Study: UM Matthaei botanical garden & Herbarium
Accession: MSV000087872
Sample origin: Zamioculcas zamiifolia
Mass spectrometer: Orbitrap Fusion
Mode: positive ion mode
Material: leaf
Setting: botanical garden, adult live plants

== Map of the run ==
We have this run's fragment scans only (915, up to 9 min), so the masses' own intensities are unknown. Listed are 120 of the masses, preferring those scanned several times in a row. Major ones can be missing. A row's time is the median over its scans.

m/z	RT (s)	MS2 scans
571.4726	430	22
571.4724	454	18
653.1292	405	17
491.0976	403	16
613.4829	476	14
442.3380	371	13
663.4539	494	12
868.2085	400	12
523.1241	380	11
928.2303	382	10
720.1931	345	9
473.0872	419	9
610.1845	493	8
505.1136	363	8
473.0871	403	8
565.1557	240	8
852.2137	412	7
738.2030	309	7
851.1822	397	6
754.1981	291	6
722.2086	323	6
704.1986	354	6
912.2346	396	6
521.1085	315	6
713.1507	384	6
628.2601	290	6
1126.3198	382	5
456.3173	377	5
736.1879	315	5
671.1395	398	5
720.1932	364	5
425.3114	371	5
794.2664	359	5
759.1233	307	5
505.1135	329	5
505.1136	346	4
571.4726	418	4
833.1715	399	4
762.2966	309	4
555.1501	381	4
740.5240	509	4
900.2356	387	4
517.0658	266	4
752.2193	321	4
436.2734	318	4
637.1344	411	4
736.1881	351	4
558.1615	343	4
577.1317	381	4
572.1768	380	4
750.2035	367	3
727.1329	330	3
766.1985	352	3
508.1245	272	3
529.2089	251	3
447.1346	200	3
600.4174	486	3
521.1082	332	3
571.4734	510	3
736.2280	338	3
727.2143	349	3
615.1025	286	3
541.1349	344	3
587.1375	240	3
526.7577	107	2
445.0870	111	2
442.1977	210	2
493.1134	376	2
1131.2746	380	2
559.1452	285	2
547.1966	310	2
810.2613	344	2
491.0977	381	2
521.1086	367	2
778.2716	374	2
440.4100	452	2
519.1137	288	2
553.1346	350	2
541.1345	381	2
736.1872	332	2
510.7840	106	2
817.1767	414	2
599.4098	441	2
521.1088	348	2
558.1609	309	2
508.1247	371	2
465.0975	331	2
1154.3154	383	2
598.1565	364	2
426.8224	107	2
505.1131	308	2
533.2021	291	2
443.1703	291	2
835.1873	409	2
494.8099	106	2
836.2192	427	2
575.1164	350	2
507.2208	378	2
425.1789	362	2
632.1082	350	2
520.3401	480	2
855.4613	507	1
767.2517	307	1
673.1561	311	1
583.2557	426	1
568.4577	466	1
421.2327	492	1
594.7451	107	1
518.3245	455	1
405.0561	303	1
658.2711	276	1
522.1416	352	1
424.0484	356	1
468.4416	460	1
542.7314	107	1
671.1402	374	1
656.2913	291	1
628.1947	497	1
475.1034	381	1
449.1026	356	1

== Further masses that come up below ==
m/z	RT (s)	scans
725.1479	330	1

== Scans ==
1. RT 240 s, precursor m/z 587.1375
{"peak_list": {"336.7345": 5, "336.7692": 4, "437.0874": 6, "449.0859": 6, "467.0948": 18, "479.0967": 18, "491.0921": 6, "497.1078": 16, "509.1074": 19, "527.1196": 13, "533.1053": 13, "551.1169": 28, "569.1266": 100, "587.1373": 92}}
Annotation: Tentative: Schaftoside (C26H28O14, [M+Na]+), OC1C(c2c(O)c(C3OCC(O)C(O)C3O)c3oc(-c4ccc(O)cc4)cc(=O)c3c2O)OC(CO)C(O)C1O, or a close isomer. Ambiguous: Isoschaftoside (O=c1cc(-c2ccc(O)cc2)oc2c(C3OC(CO)C(O)C(O)C3O)c(O)c(C3OCC(O)C(O)C3O)c(O)c12) fits too.
Fragment ions: 437.0874 C23H17O9+ | 467.0948 C22H20NaO10+ | 527.1196 C26H23O12+ | 569.1266 C26H26NaO13+ | 587.1373 C26H28NaO14+ (precursor)

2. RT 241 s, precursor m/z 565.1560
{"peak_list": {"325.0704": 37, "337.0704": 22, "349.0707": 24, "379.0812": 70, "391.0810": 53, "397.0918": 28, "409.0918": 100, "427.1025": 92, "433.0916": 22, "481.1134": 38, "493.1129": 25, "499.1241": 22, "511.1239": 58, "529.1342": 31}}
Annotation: Appears at about the same time as scan 1, and together they fit one molecule, C26H28O14, as [M+Na]+ there and [M+H]+ here. Without that clue: Putatively Isoschaftoside (C26H28O14, [M+H]+): O=c1cc(-c2ccc(O)cc2)oc2c(C3OC(CO)C(O)C(O)C3O)c(O)c(C3OCC(O)C(O)C3O)c(O)c12 No standard was run, so an isomer is possible. Belongs to Phenylpropanoids and polyketides > Flavonoids.
Fragment ions: 325.0704 C18H13O6+ | 337.0704 C19H13O6+ | 397.0918 C21H17O8+ | 427.1025 C22H19O9+ | 433.0916 C24H17O8+ | 481.1134 C25H21O10+ | 493.1129 C26H21O10+ | 499.1241 C25H23O11+ | 511.1239 C26H23O11+ | 529.1342 C26H25O12+

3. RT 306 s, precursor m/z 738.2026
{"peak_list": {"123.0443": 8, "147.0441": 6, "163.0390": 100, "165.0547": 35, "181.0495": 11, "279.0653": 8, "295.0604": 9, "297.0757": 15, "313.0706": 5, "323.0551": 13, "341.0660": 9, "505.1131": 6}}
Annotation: Ion C36H36NO16+, likely [M+NH4]+ of C36H32O16; structure open.
Ranked candidates for C36H32O16 [M+NH4]+: COOC(Cc1ccc(O)c(O)c1)OC(=O)C=Cc1ccc(O)c2c1C(C(=O)OC(Cc1ccc(O)c(O)c1)C(=O)O)C(c1ccc(O)c(O)c1)O2: 0.05 | Sagerinic acid, O=C(O)C(Cc1ccc(O)c(O)c1)OC(=O)C1C(C(=O)OC(Cc2ccc(O)c(O)c2)C(=O)O)C(c2ccc(O)c(O)c2)C1c1ccc(O)c(O)c1: 0.05 | O=C(C=Cc1ccc(O)c2c1C(C(=O)OC(Cc1ccc(O)c(O)c1)C(=O)O)C(c1ccc(O)c(O)c1)O2)OC(Cc1ccc(O)c(O)c1)OCO: 0.04 | none of these: 0.86
Fragment ions: 123.0443 C7H7O2+ | 147.0441 C9H7O2+ | 163.0390 C9H7O3+ | 165.0547 C9H9O3+ | 181.0495 C9H9O4+ | 279.0653 C17H11O4+ | 295.0604 C17H11O5+ | 297.0757 C17H13O5+ | 313.0706 C17H13O6+ | 323.0551 C18H11O6+ | 341.0660 C18H13O7+ | 505.1131 C27H21O10+

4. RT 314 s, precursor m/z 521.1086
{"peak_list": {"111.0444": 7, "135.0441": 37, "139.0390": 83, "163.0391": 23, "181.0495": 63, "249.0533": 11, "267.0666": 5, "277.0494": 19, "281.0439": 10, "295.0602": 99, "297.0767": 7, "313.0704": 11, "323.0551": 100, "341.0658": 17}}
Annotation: Ion C27H21O11+, likely [M+H]+ of C27H20O11; structure open.
Ranked candidates for C27H22O12 [M+H-H2O]+: Lithospermic acid, O=C(C=Cc1ccc(O)c2c1C(C(=O)O)C(c1ccc(O)c(O)c1)O2)OC(Cc1ccc(O)c(O)c1)C(=O)O: 0.09 | O=C(O)C=Cc1ccc(O)c2c1C(C(=O)OC(Cc1ccc(O)c(O)c1)C(=O)O)C(c1ccc(O)c(O)c1)O2: 0.08 | none of these: 0.83
Fragment ions: 111.0444 C6H7O2+ | 135.0441 C8H7O2+ | 139.0390 C7H7O3+ | 163.0391 C9H7O3+ | 181.0495 C9H9O4+ | 267.0666 C16H11O4+ | 277.0494 C17H9O4+ | 281.0439 C16H9O5+ | 295.0602 C17H11O5+ | 297.0767 C17H13O5+ | 313.0704 C17H13O6+ | 323.0551 C18H11O6+ | 341.0658 C18H13O7+

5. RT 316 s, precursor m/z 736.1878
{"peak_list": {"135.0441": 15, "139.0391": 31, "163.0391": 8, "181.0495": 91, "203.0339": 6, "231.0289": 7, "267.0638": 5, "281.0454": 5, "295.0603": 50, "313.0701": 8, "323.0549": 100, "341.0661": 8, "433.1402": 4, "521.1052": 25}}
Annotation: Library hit: Salvianolic acid B; C36H30O16; [M+NH4]+; O=C(C=Cc1ccc(O)c2c1C(C(=O)OC(Cc1ccc(O)c(O)c1)C(=O)O)C(c1ccc(O)c(O)c1)O2)OC(Cc1ccc(O)c(O)c1)C(=O)O. Compound class: 2-arylbenzofuran flavonoids.
Fragment ions: 135.0441 C8H7O2+ | 139.0391 C7H7O3+ | 163.0391 C9H7O3+ caffeoyl acylium | 181.0495 C9H9O4+ from *C(Cc1ccc(O)c(O)c1)C(=O)O | 281.0454 C16H9O5+ | 295.0603 C17H11O5+ | 323.0549 C18H11O6+ | 341.0661 C18H13O7+

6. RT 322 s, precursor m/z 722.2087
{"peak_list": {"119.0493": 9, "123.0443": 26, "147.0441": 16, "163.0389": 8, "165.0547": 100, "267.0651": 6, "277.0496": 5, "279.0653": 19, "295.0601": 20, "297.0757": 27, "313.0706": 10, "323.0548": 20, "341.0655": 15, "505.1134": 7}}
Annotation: Ion C36H36NO15+, likely [M+NH4]+ of C36H32O15; structure open.
Fragment ions: 119.0493 C8H7O+ | 123.0443 C7H7O2+ | 147.0441 C9H7O2+ | 163.0389 C9H7O3+ | 165.0547 C9H9O3+ | 267.0651 C16H11O4+ | 277.0496 C17H9O4+ | 279.0653 C17H11O4+ | 295.0601 C17H11O5+ | 297.0757 C17H13O5+ | 313.0706 C17H13O6+ | 323.0548 C18H11O6+ | 341.0655 C18H13O7+ | 505.1134 C27H21O10+

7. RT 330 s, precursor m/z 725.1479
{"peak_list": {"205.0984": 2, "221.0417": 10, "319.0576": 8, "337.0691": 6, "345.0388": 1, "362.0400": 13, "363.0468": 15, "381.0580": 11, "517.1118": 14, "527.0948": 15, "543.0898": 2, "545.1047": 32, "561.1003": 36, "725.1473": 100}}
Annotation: Tentatively O=C(C=Cc1ccc(O)c2c1C(C(=O)OC(Cc1ccc(O)cc1)C(=O)O)C(c1ccc(O)c(O)c1)O2)OC(Cc1ccc(O)c(O)c1)C(=O)O or a related isomer (C36H30O15, [M+Na]+).
Ranked candidates for C36H30O15 [M+Na]+: O=C(C=Cc1ccc(O)c2c1C(C(=O)OC(Cc1ccc(O)cc1)C(=O)O)C(c1ccc(O)c(O)c1)O2)OC(Cc1ccc(O)c(O)c1)C(=O)O: 0.35 | O=C(C=Cc1ccc(O)c2c1C(C(=O)OC(Cc1ccc(O)c(O)c1)C(=O)O)C(c1ccc(O)c(O)c1)O2)OC(Cc1ccc(O)cc1)C(=O)O (in silico): 0.03 | none of these: 0.62
Fragment ions: 221.0417 C9H10NaO5+ | 319.0576 C17H12NaO5+ | 337.0691 C17H14NaO6+ | 362.0400 C18H11NaO7+• | 363.0468 C18H12NaO7+ | 381.0580 C18H14NaO8+ | 527.0948 C27H20NaO10+ | 543.0898 C27H20NaO11+ | 545.1047 C27H22NaO11+ | 561.1003 C27H22NaO12+ | 725.1473 C36H30NaO15+ (precursor)

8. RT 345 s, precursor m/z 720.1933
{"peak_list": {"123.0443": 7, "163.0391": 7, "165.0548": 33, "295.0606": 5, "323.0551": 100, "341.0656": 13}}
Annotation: Ion C36H34NO15+, likely [M+NH4]+ of C36H30O15; structure open. Class: 2-arylbenzofuran flavonoids.
Ranked candidates for C36H30O15 [M+NH4]+: O=C(C=Cc1ccc(O)c2c1C(C(=O)OC(Cc1ccc(O)cc1)C(=O)O)C(c1ccc(O)c(O)c1)O2)OC(Cc1ccc(O)c(O)c1)C(=O)O: 0.45 | O=C(C=Cc1ccc(O)c2c1C(C(=O)OC(Cc1ccc(O)c(O)c1)C(=O)O)C(c1ccc(O)c(O)c1)O2)OC(Cc1ccc(O)cc1)C(=O)O (in silico): 0.05 | none of these: 0.50
Fragment ions: 123.0443 C7H7O2+ | 163.0391 C9H7O3+ | 165.0548 C9H9O3+ | 295.0606 C17H11O5+ | 323.0551 C18H11O6+ | 341.0656 C18H13O7+

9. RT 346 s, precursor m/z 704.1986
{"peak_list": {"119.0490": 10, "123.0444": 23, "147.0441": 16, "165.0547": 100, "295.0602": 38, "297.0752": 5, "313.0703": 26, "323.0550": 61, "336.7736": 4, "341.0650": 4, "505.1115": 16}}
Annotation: Ion C36H34NO14+, likely [M+NH4]+ of C36H30O14; structure open. Class: 2-arylbenzofuran flavonoids.
Ranked candidates for C36H30O14 [M+NH4]+: O=C(C=Cc1ccc(O)c2c1C(C(=O)OC(Cc1ccc(O)cc1)C(=O)O)C(c1ccc(O)c(O)c1)O2)OC(Cc1ccc(O)cc1)C(=O)O: 0.43 | none of these: 0.57
Fragment ions: 119.0490 C8H7O+ | 123.0444 C7H7O2+ | 147.0441 C9H7O2+ | 165.0547 C9H9O3+ | 295.0602 C17H11O5+ | 297.0752 C17H13O5+ | 313.0703 C17H13O6+ | 323.0550 C18H11O6+ | 341.0650 C18H13O7+ | 505.1115 C27H21O10+

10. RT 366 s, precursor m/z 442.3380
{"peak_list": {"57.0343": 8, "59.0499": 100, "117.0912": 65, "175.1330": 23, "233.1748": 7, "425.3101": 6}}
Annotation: [M+NH4]+ of C21H44O8, probably PPG (7), CC(O)COC(C)COC(C)COC(C)COC(C)COC(C)COC(C)CO.
Ranked candidates for C21H44O8 [M+NH4]+: PPG (7), CC(O)COC(C)COC(C)COC(C)COC(C)COC(C)COC(C)CO: 0.86 | CC(O)COCC(C)OCC(C)OCC(C)OCC(C)OCC(C)OCC(C)O: 0.03 | none of these: 0.11
Fragment ions: 57.0343 C3H5O+ | 59.0499 C3H7O+ | 117.0912 C6H13O2+ | 175.1330 C9H19O3+ | 233.1748 C12H25O4+ | 425.3101 C21H45O8+

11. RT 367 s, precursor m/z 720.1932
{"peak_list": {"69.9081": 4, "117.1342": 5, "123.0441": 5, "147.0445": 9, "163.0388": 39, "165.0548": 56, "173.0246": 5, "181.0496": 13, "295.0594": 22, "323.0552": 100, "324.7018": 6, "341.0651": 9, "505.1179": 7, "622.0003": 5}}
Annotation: Ion C36H34NO15+, likely [M+NH4]+ of C36H30O15; structure open.
Ranked candidates for C36H30O15 [M+NH4]+: O=C(C=Cc1ccc(O)c2c1C(C(=O)OC(Cc1ccc(O)cc1)C(=O)O)C(c1ccc(O)c(O)c1)O2)OC(Cc1ccc(O)c(O)c1)C(=O)O: 0.45 | O=C(C=Cc1ccc(O)c2c1C(C(=O)OC(Cc1ccc(O)c(O)c1)C(=O)O)C(c1ccc(O)c(O)c1)O2)OC(Cc1ccc(O)cc1)C(=O)O (in silico): 0.05 | none of these: 0.50
Fragment ions: 123.0441 C7H7O2+ | 147.0445 C9H7O2+ | 163.0388 C9H7O3+ | 165.0548 C9H9O3+ | 181.0496 C9H9O4+ | 295.0594 C17H11O5+ | 323.0552 C18H11O6+ | 341.0651 C18H13O7+ | 505.1179 C20H25O15+

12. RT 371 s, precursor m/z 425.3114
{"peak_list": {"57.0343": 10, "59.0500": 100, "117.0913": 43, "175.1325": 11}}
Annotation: Appears at about the same time as scan 10, and the two masses fit one molecule, C21H44O8, as [M+NH4]+ there and [M+H]+ here. Level 2: PPG (7) | C21H44O8 | [M+H]+ | CC(O)COC(C)COC(C)COC(C)COC(C)COC(C)COC(C)CO Regioisomers cannot be ruled out by MS2.
Fragment ions: 57.0343 C3H5O+ | 59.0500 C3H7O+ | 117.0913 C6H13O2+ | 175.1325 C9H19O3+

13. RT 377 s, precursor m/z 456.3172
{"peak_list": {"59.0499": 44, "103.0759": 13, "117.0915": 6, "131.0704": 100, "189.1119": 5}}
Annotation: Ion C21H46NO9+, likely [M+NH4]+ of C21H42O9; structure open. Class: Organooxygen compounds.
Ranked candidates for C21H42O9 [M+NH4]+: CC(O)COC(C)COC(C)COC(C)COC(C)COC(C)COC(C)C(=O)O (in silico): 0.15 | CC(O)COC(C)COC(C)COC(C)COC(C)COC(C)COCCC(=O)O: 0.05 | none of these: 0.80
Fragment ions: 59.0499 C3H7O+ | 103.0759 C5H11O2+ | 117.0915 C6H13O2+ | 131.0704 C6H11O3+ | 189.1119 C9H17O4+

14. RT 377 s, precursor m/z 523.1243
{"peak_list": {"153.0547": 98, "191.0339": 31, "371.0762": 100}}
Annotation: Ion C27H23O11+, likely [M+H]+ of C27H22O11; structure open.
Fragment ions: 153.0547 C8H9O3+ | 191.0339 C10H7O4+ | 371.0762 C19H15O8+

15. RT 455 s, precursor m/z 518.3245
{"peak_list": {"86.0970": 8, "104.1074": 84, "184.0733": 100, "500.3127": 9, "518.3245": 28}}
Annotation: Level 3: LPC 18:3 | C26H48NO7P | [M+H]+. Double-bond position and branching are not determined.
Fragment ions: 86.0970 C5H12N+ | 104.1074 C5H14NO+ | 184.0733 C5H15NO4P+ | 500.3127 C26H47NO6P+ | 518.3245 C26H49NO7P+ (precursor)

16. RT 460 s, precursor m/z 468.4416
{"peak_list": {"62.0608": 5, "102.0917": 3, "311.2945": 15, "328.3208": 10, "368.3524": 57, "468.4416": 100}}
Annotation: Likely CCCCCCCCCCCCCCCCCC(=O)OCCN1C(C)(C)CC(O)CC1(C)C or a close isomer (C29H57NO3, [M+H]+). Class: Fatty Acyls.
Fragment ions: 62.0608 C2H8NO+ | 102.0917 C5H12NO+ | 311.2945 C20H39O2+ | 328.3208 C20H42NO2+ | 368.3524 C23H46NO2+ | 468.4416 C29H58NO3+ (precursor)

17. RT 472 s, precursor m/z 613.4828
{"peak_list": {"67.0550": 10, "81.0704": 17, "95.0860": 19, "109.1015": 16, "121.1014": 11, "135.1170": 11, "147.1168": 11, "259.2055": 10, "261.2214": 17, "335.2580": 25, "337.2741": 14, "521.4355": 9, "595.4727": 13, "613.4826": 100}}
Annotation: Ion C39H65O5+, likely [M+H]+ of C39H64O5; structure open. Class: Glycerolipids.
Fragment ions: 67.0550 C5H7+ | 81.0704 C6H9+ | 95.0860 C7H11+ | 109.1015 C8H13+ | 121.1014 C9H13+ | 135.1170 C10H15+ | 147.1168 C11H15+ | 259.2055 C18H27O+ | 261.2214 C18H29O+ | 335.2580 C21H35O3+ | 337.2741 C21H37O3+ | 521.4355 C36H57O2+ | 595.4727 C39H63O4+ | 613.4826 C39H65O5+ (precursor)

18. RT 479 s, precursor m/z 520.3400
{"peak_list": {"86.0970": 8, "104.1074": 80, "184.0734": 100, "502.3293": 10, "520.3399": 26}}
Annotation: lysophosphatidylcholine; LPC 18:2; C26H50NO7P; [M+H]+. The chain is known only by its carbons and double bonds.
Fragment ions: 86.0970 C5H12N+ | 104.1074 C5H14NO+ | 184.0734 C5H15NO4P+ | 502.3293 C26H49NO6P+ | 520.3399 C26H51NO7P+ (precursor)

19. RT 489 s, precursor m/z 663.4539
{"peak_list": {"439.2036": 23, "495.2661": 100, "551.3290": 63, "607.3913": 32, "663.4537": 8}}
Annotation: [M+H]+ of Tris(2,4-di-tert-butylphenyl)phosphate (C42H63O4P); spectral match. CC(C)(C)c1ccc(OP(=O)(Oc2ccc(C(C)(C)C)cc2C(C)(C)C)Oc2ccc(C(C)(C)C)cc2C(C)(C)C)c(C(C)(C)C)c1.
Fragment ions: 439.2036 C26H32O4P+ | 495.2661 C30H40O4P+ | 551.3290 C34H48O4P+ | 607.3913 C38H56O4P+ | 663.4537 C42H64O4P+ (precursor)

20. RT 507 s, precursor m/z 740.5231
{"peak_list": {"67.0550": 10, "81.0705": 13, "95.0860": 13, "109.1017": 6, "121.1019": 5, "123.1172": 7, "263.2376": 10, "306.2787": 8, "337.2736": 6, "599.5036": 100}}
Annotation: phosphatidylethanolamine; PE 36:4; C41H74NO8P; [M+H]+. Only the total of carbons and double bonds is known.
Fragment ions: 67.0550 C5H7+ | 81.0705 C6H9+ | 95.0860 C7H11+ | 109.1017 C8H13+ | 121.1019 C9H13+ | 123.1172 C9H15+ | 263.2376 C18H31O+ | 306.2787 C20H36NO+ | 337.2736 C21H37O3+ | 599.5036 C39H67O4+

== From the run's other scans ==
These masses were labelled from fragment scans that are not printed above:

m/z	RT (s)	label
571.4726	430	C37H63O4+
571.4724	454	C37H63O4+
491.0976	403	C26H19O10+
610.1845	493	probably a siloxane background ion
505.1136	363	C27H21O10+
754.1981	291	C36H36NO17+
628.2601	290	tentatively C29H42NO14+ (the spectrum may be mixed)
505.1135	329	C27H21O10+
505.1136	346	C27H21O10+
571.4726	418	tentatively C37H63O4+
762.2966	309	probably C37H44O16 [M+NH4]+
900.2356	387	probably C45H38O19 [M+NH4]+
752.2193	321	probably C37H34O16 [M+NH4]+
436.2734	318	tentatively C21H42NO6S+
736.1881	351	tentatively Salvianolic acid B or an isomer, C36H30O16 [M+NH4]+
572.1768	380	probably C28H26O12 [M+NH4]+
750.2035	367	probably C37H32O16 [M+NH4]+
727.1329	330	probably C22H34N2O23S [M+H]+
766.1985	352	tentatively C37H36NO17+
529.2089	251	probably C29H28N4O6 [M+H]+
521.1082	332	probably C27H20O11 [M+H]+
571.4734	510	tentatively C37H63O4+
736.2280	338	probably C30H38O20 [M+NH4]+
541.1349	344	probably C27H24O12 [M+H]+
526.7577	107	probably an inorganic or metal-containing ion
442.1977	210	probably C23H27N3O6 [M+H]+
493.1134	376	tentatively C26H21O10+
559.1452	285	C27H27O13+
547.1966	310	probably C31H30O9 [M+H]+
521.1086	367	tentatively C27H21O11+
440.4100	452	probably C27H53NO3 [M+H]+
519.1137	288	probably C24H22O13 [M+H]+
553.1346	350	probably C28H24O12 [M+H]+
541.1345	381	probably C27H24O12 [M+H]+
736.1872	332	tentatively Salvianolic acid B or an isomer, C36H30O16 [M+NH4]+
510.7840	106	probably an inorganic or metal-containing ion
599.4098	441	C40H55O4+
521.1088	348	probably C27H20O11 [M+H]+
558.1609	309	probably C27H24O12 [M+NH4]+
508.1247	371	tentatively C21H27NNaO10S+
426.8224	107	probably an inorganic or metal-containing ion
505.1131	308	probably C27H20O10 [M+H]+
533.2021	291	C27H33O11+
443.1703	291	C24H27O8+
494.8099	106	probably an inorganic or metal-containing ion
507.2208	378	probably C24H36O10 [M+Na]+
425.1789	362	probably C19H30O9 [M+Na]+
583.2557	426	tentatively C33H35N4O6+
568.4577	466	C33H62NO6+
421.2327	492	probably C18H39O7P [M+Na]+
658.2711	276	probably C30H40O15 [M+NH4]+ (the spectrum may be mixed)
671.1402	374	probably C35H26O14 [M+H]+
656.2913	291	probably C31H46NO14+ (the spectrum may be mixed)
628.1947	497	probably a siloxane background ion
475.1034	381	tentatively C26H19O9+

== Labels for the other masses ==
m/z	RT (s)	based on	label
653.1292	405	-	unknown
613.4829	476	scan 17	probably C39H64O5 [M+H]+
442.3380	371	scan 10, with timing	probably [M+NH4]+ of the molecule that gives 425.3114 (putatively PPG (7)), usually a lab contaminant
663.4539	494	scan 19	putatively Tris(2,4-di-tert-butylphenyl)phosphate, C42H63O4P [M+H]+, usually a lab contaminant
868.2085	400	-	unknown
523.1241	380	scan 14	probably C27H22O11 [M+H]+
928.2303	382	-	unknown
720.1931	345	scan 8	probably C36H30O15 [M+NH4]+
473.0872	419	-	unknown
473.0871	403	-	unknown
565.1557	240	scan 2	putatively Isoschaftoside, C26H28O14 [M+H]+
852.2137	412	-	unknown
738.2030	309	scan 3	probably C36H32O16 [M+NH4]+
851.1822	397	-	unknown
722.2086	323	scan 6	probably C36H32O15 [M+NH4]+
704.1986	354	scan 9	probably C36H30O14 [M+NH4]+
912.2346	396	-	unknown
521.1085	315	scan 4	probably C27H20O11 [M+H]+
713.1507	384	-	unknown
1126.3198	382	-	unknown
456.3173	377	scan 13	probably C21H42O9 [M+NH4]+
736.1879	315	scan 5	putatively Salvianolic acid B, C36H30O16 [M+NH4]+
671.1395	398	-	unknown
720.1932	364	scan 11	probably C36H30O15 [M+NH4]+
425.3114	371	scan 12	putatively PPG (7), C21H44O8 [M+H]+, usually a lab contaminant
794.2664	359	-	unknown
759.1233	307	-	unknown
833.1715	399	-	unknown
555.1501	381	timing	probably [M+H]+ of the molecule that gives 572.1768 (C28H26O12)
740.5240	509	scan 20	PE 36:4, C41H74NO8P [M+H]+
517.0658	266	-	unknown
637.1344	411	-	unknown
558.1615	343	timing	probably [M+NH4]+ of the molecule that gives 541.1349 (C27H24O12)
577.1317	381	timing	probably [M+Na]+ of the molecule that gives 572.1768 (C28H26O12)
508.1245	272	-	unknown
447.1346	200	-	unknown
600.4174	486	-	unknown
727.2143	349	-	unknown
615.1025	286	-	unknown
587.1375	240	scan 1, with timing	tentatively Schaftoside or an isomer, C26H28O14 [M+Na]+, though it may just be [M+Na]+ of the molecule that gives 565.1557 (putatively Isoschaftoside)
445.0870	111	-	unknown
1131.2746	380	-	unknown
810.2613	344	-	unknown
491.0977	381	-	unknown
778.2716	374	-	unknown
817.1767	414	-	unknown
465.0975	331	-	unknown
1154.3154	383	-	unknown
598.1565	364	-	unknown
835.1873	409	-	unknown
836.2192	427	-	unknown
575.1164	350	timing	probably [M+Na]+ of the molecule that gives 553.1346 (C28H24O12)
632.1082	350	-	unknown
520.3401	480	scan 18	LPC 18:2, C26H50NO7P [M+H]+
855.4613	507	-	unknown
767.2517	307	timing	probably [M+Na]+ of the molecule that gives 762.2966 (C37H44O16)
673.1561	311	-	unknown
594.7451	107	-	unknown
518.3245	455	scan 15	LPC 18:3, C26H48NO7P [M+H]+
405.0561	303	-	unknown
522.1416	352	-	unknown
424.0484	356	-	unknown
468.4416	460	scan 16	likely CCCCCCCCCCCCCCCCCC(=O)OCCN1C(C)(C)CC(O)CC1(C)C or an isomer, C29H57NO3 [M+H]+, usually a lab contaminant
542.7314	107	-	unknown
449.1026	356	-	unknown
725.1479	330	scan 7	tentatively O=C(C=Cc1ccc(O)c2c1C(C(=O)OC(Cc1ccc(O)cc1)C(=O)O)C(c1ccc(O)c(O)c1)O2)OC(Cc1ccc(O)c(O)c1)C(=O)O or an isomer, C36H30O15 [M+Na]+

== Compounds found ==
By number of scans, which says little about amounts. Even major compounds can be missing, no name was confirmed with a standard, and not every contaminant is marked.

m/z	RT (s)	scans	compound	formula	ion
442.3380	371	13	putatively PPG (7), usually a lab contaminant	C21H44O8	probably [M+NH4]+
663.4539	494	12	putatively Tris(2,4-di-tert-butylphenyl)phosphate, usually a lab contaminant	C42H63O4P	[M+H]+
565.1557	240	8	putatively Isoschaftoside	C26H28O14	[M+H]+
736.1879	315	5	putatively Salvianolic acid B	C36H30O16	[M+NH4]+
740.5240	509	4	PE 36:4	C41H74NO8P	[M+H]+
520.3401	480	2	LPC 18:2	C26H50NO7P	[M+H]+
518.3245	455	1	LPC 18:3	C26H48NO7P	[M+H]+
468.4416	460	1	likely CCCCCCCCCCCCCCCCCC(=O)OCCN1C(C)(C)CC(O)CC1(C)C or an isomer, usually a lab contaminant	C29H57NO3	[M+H]+
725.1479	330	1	tentatively O=C(C=Cc1ccc(O)c2c1C(C(=O)OC(Cc1ccc(O)cc1)C(=O)O)C(c1ccc(O)c(O)c1)O2)OC(Cc1ccc(O)c(O)c1)C(=O)O or an isomer	C36H30O15	[M+Na]+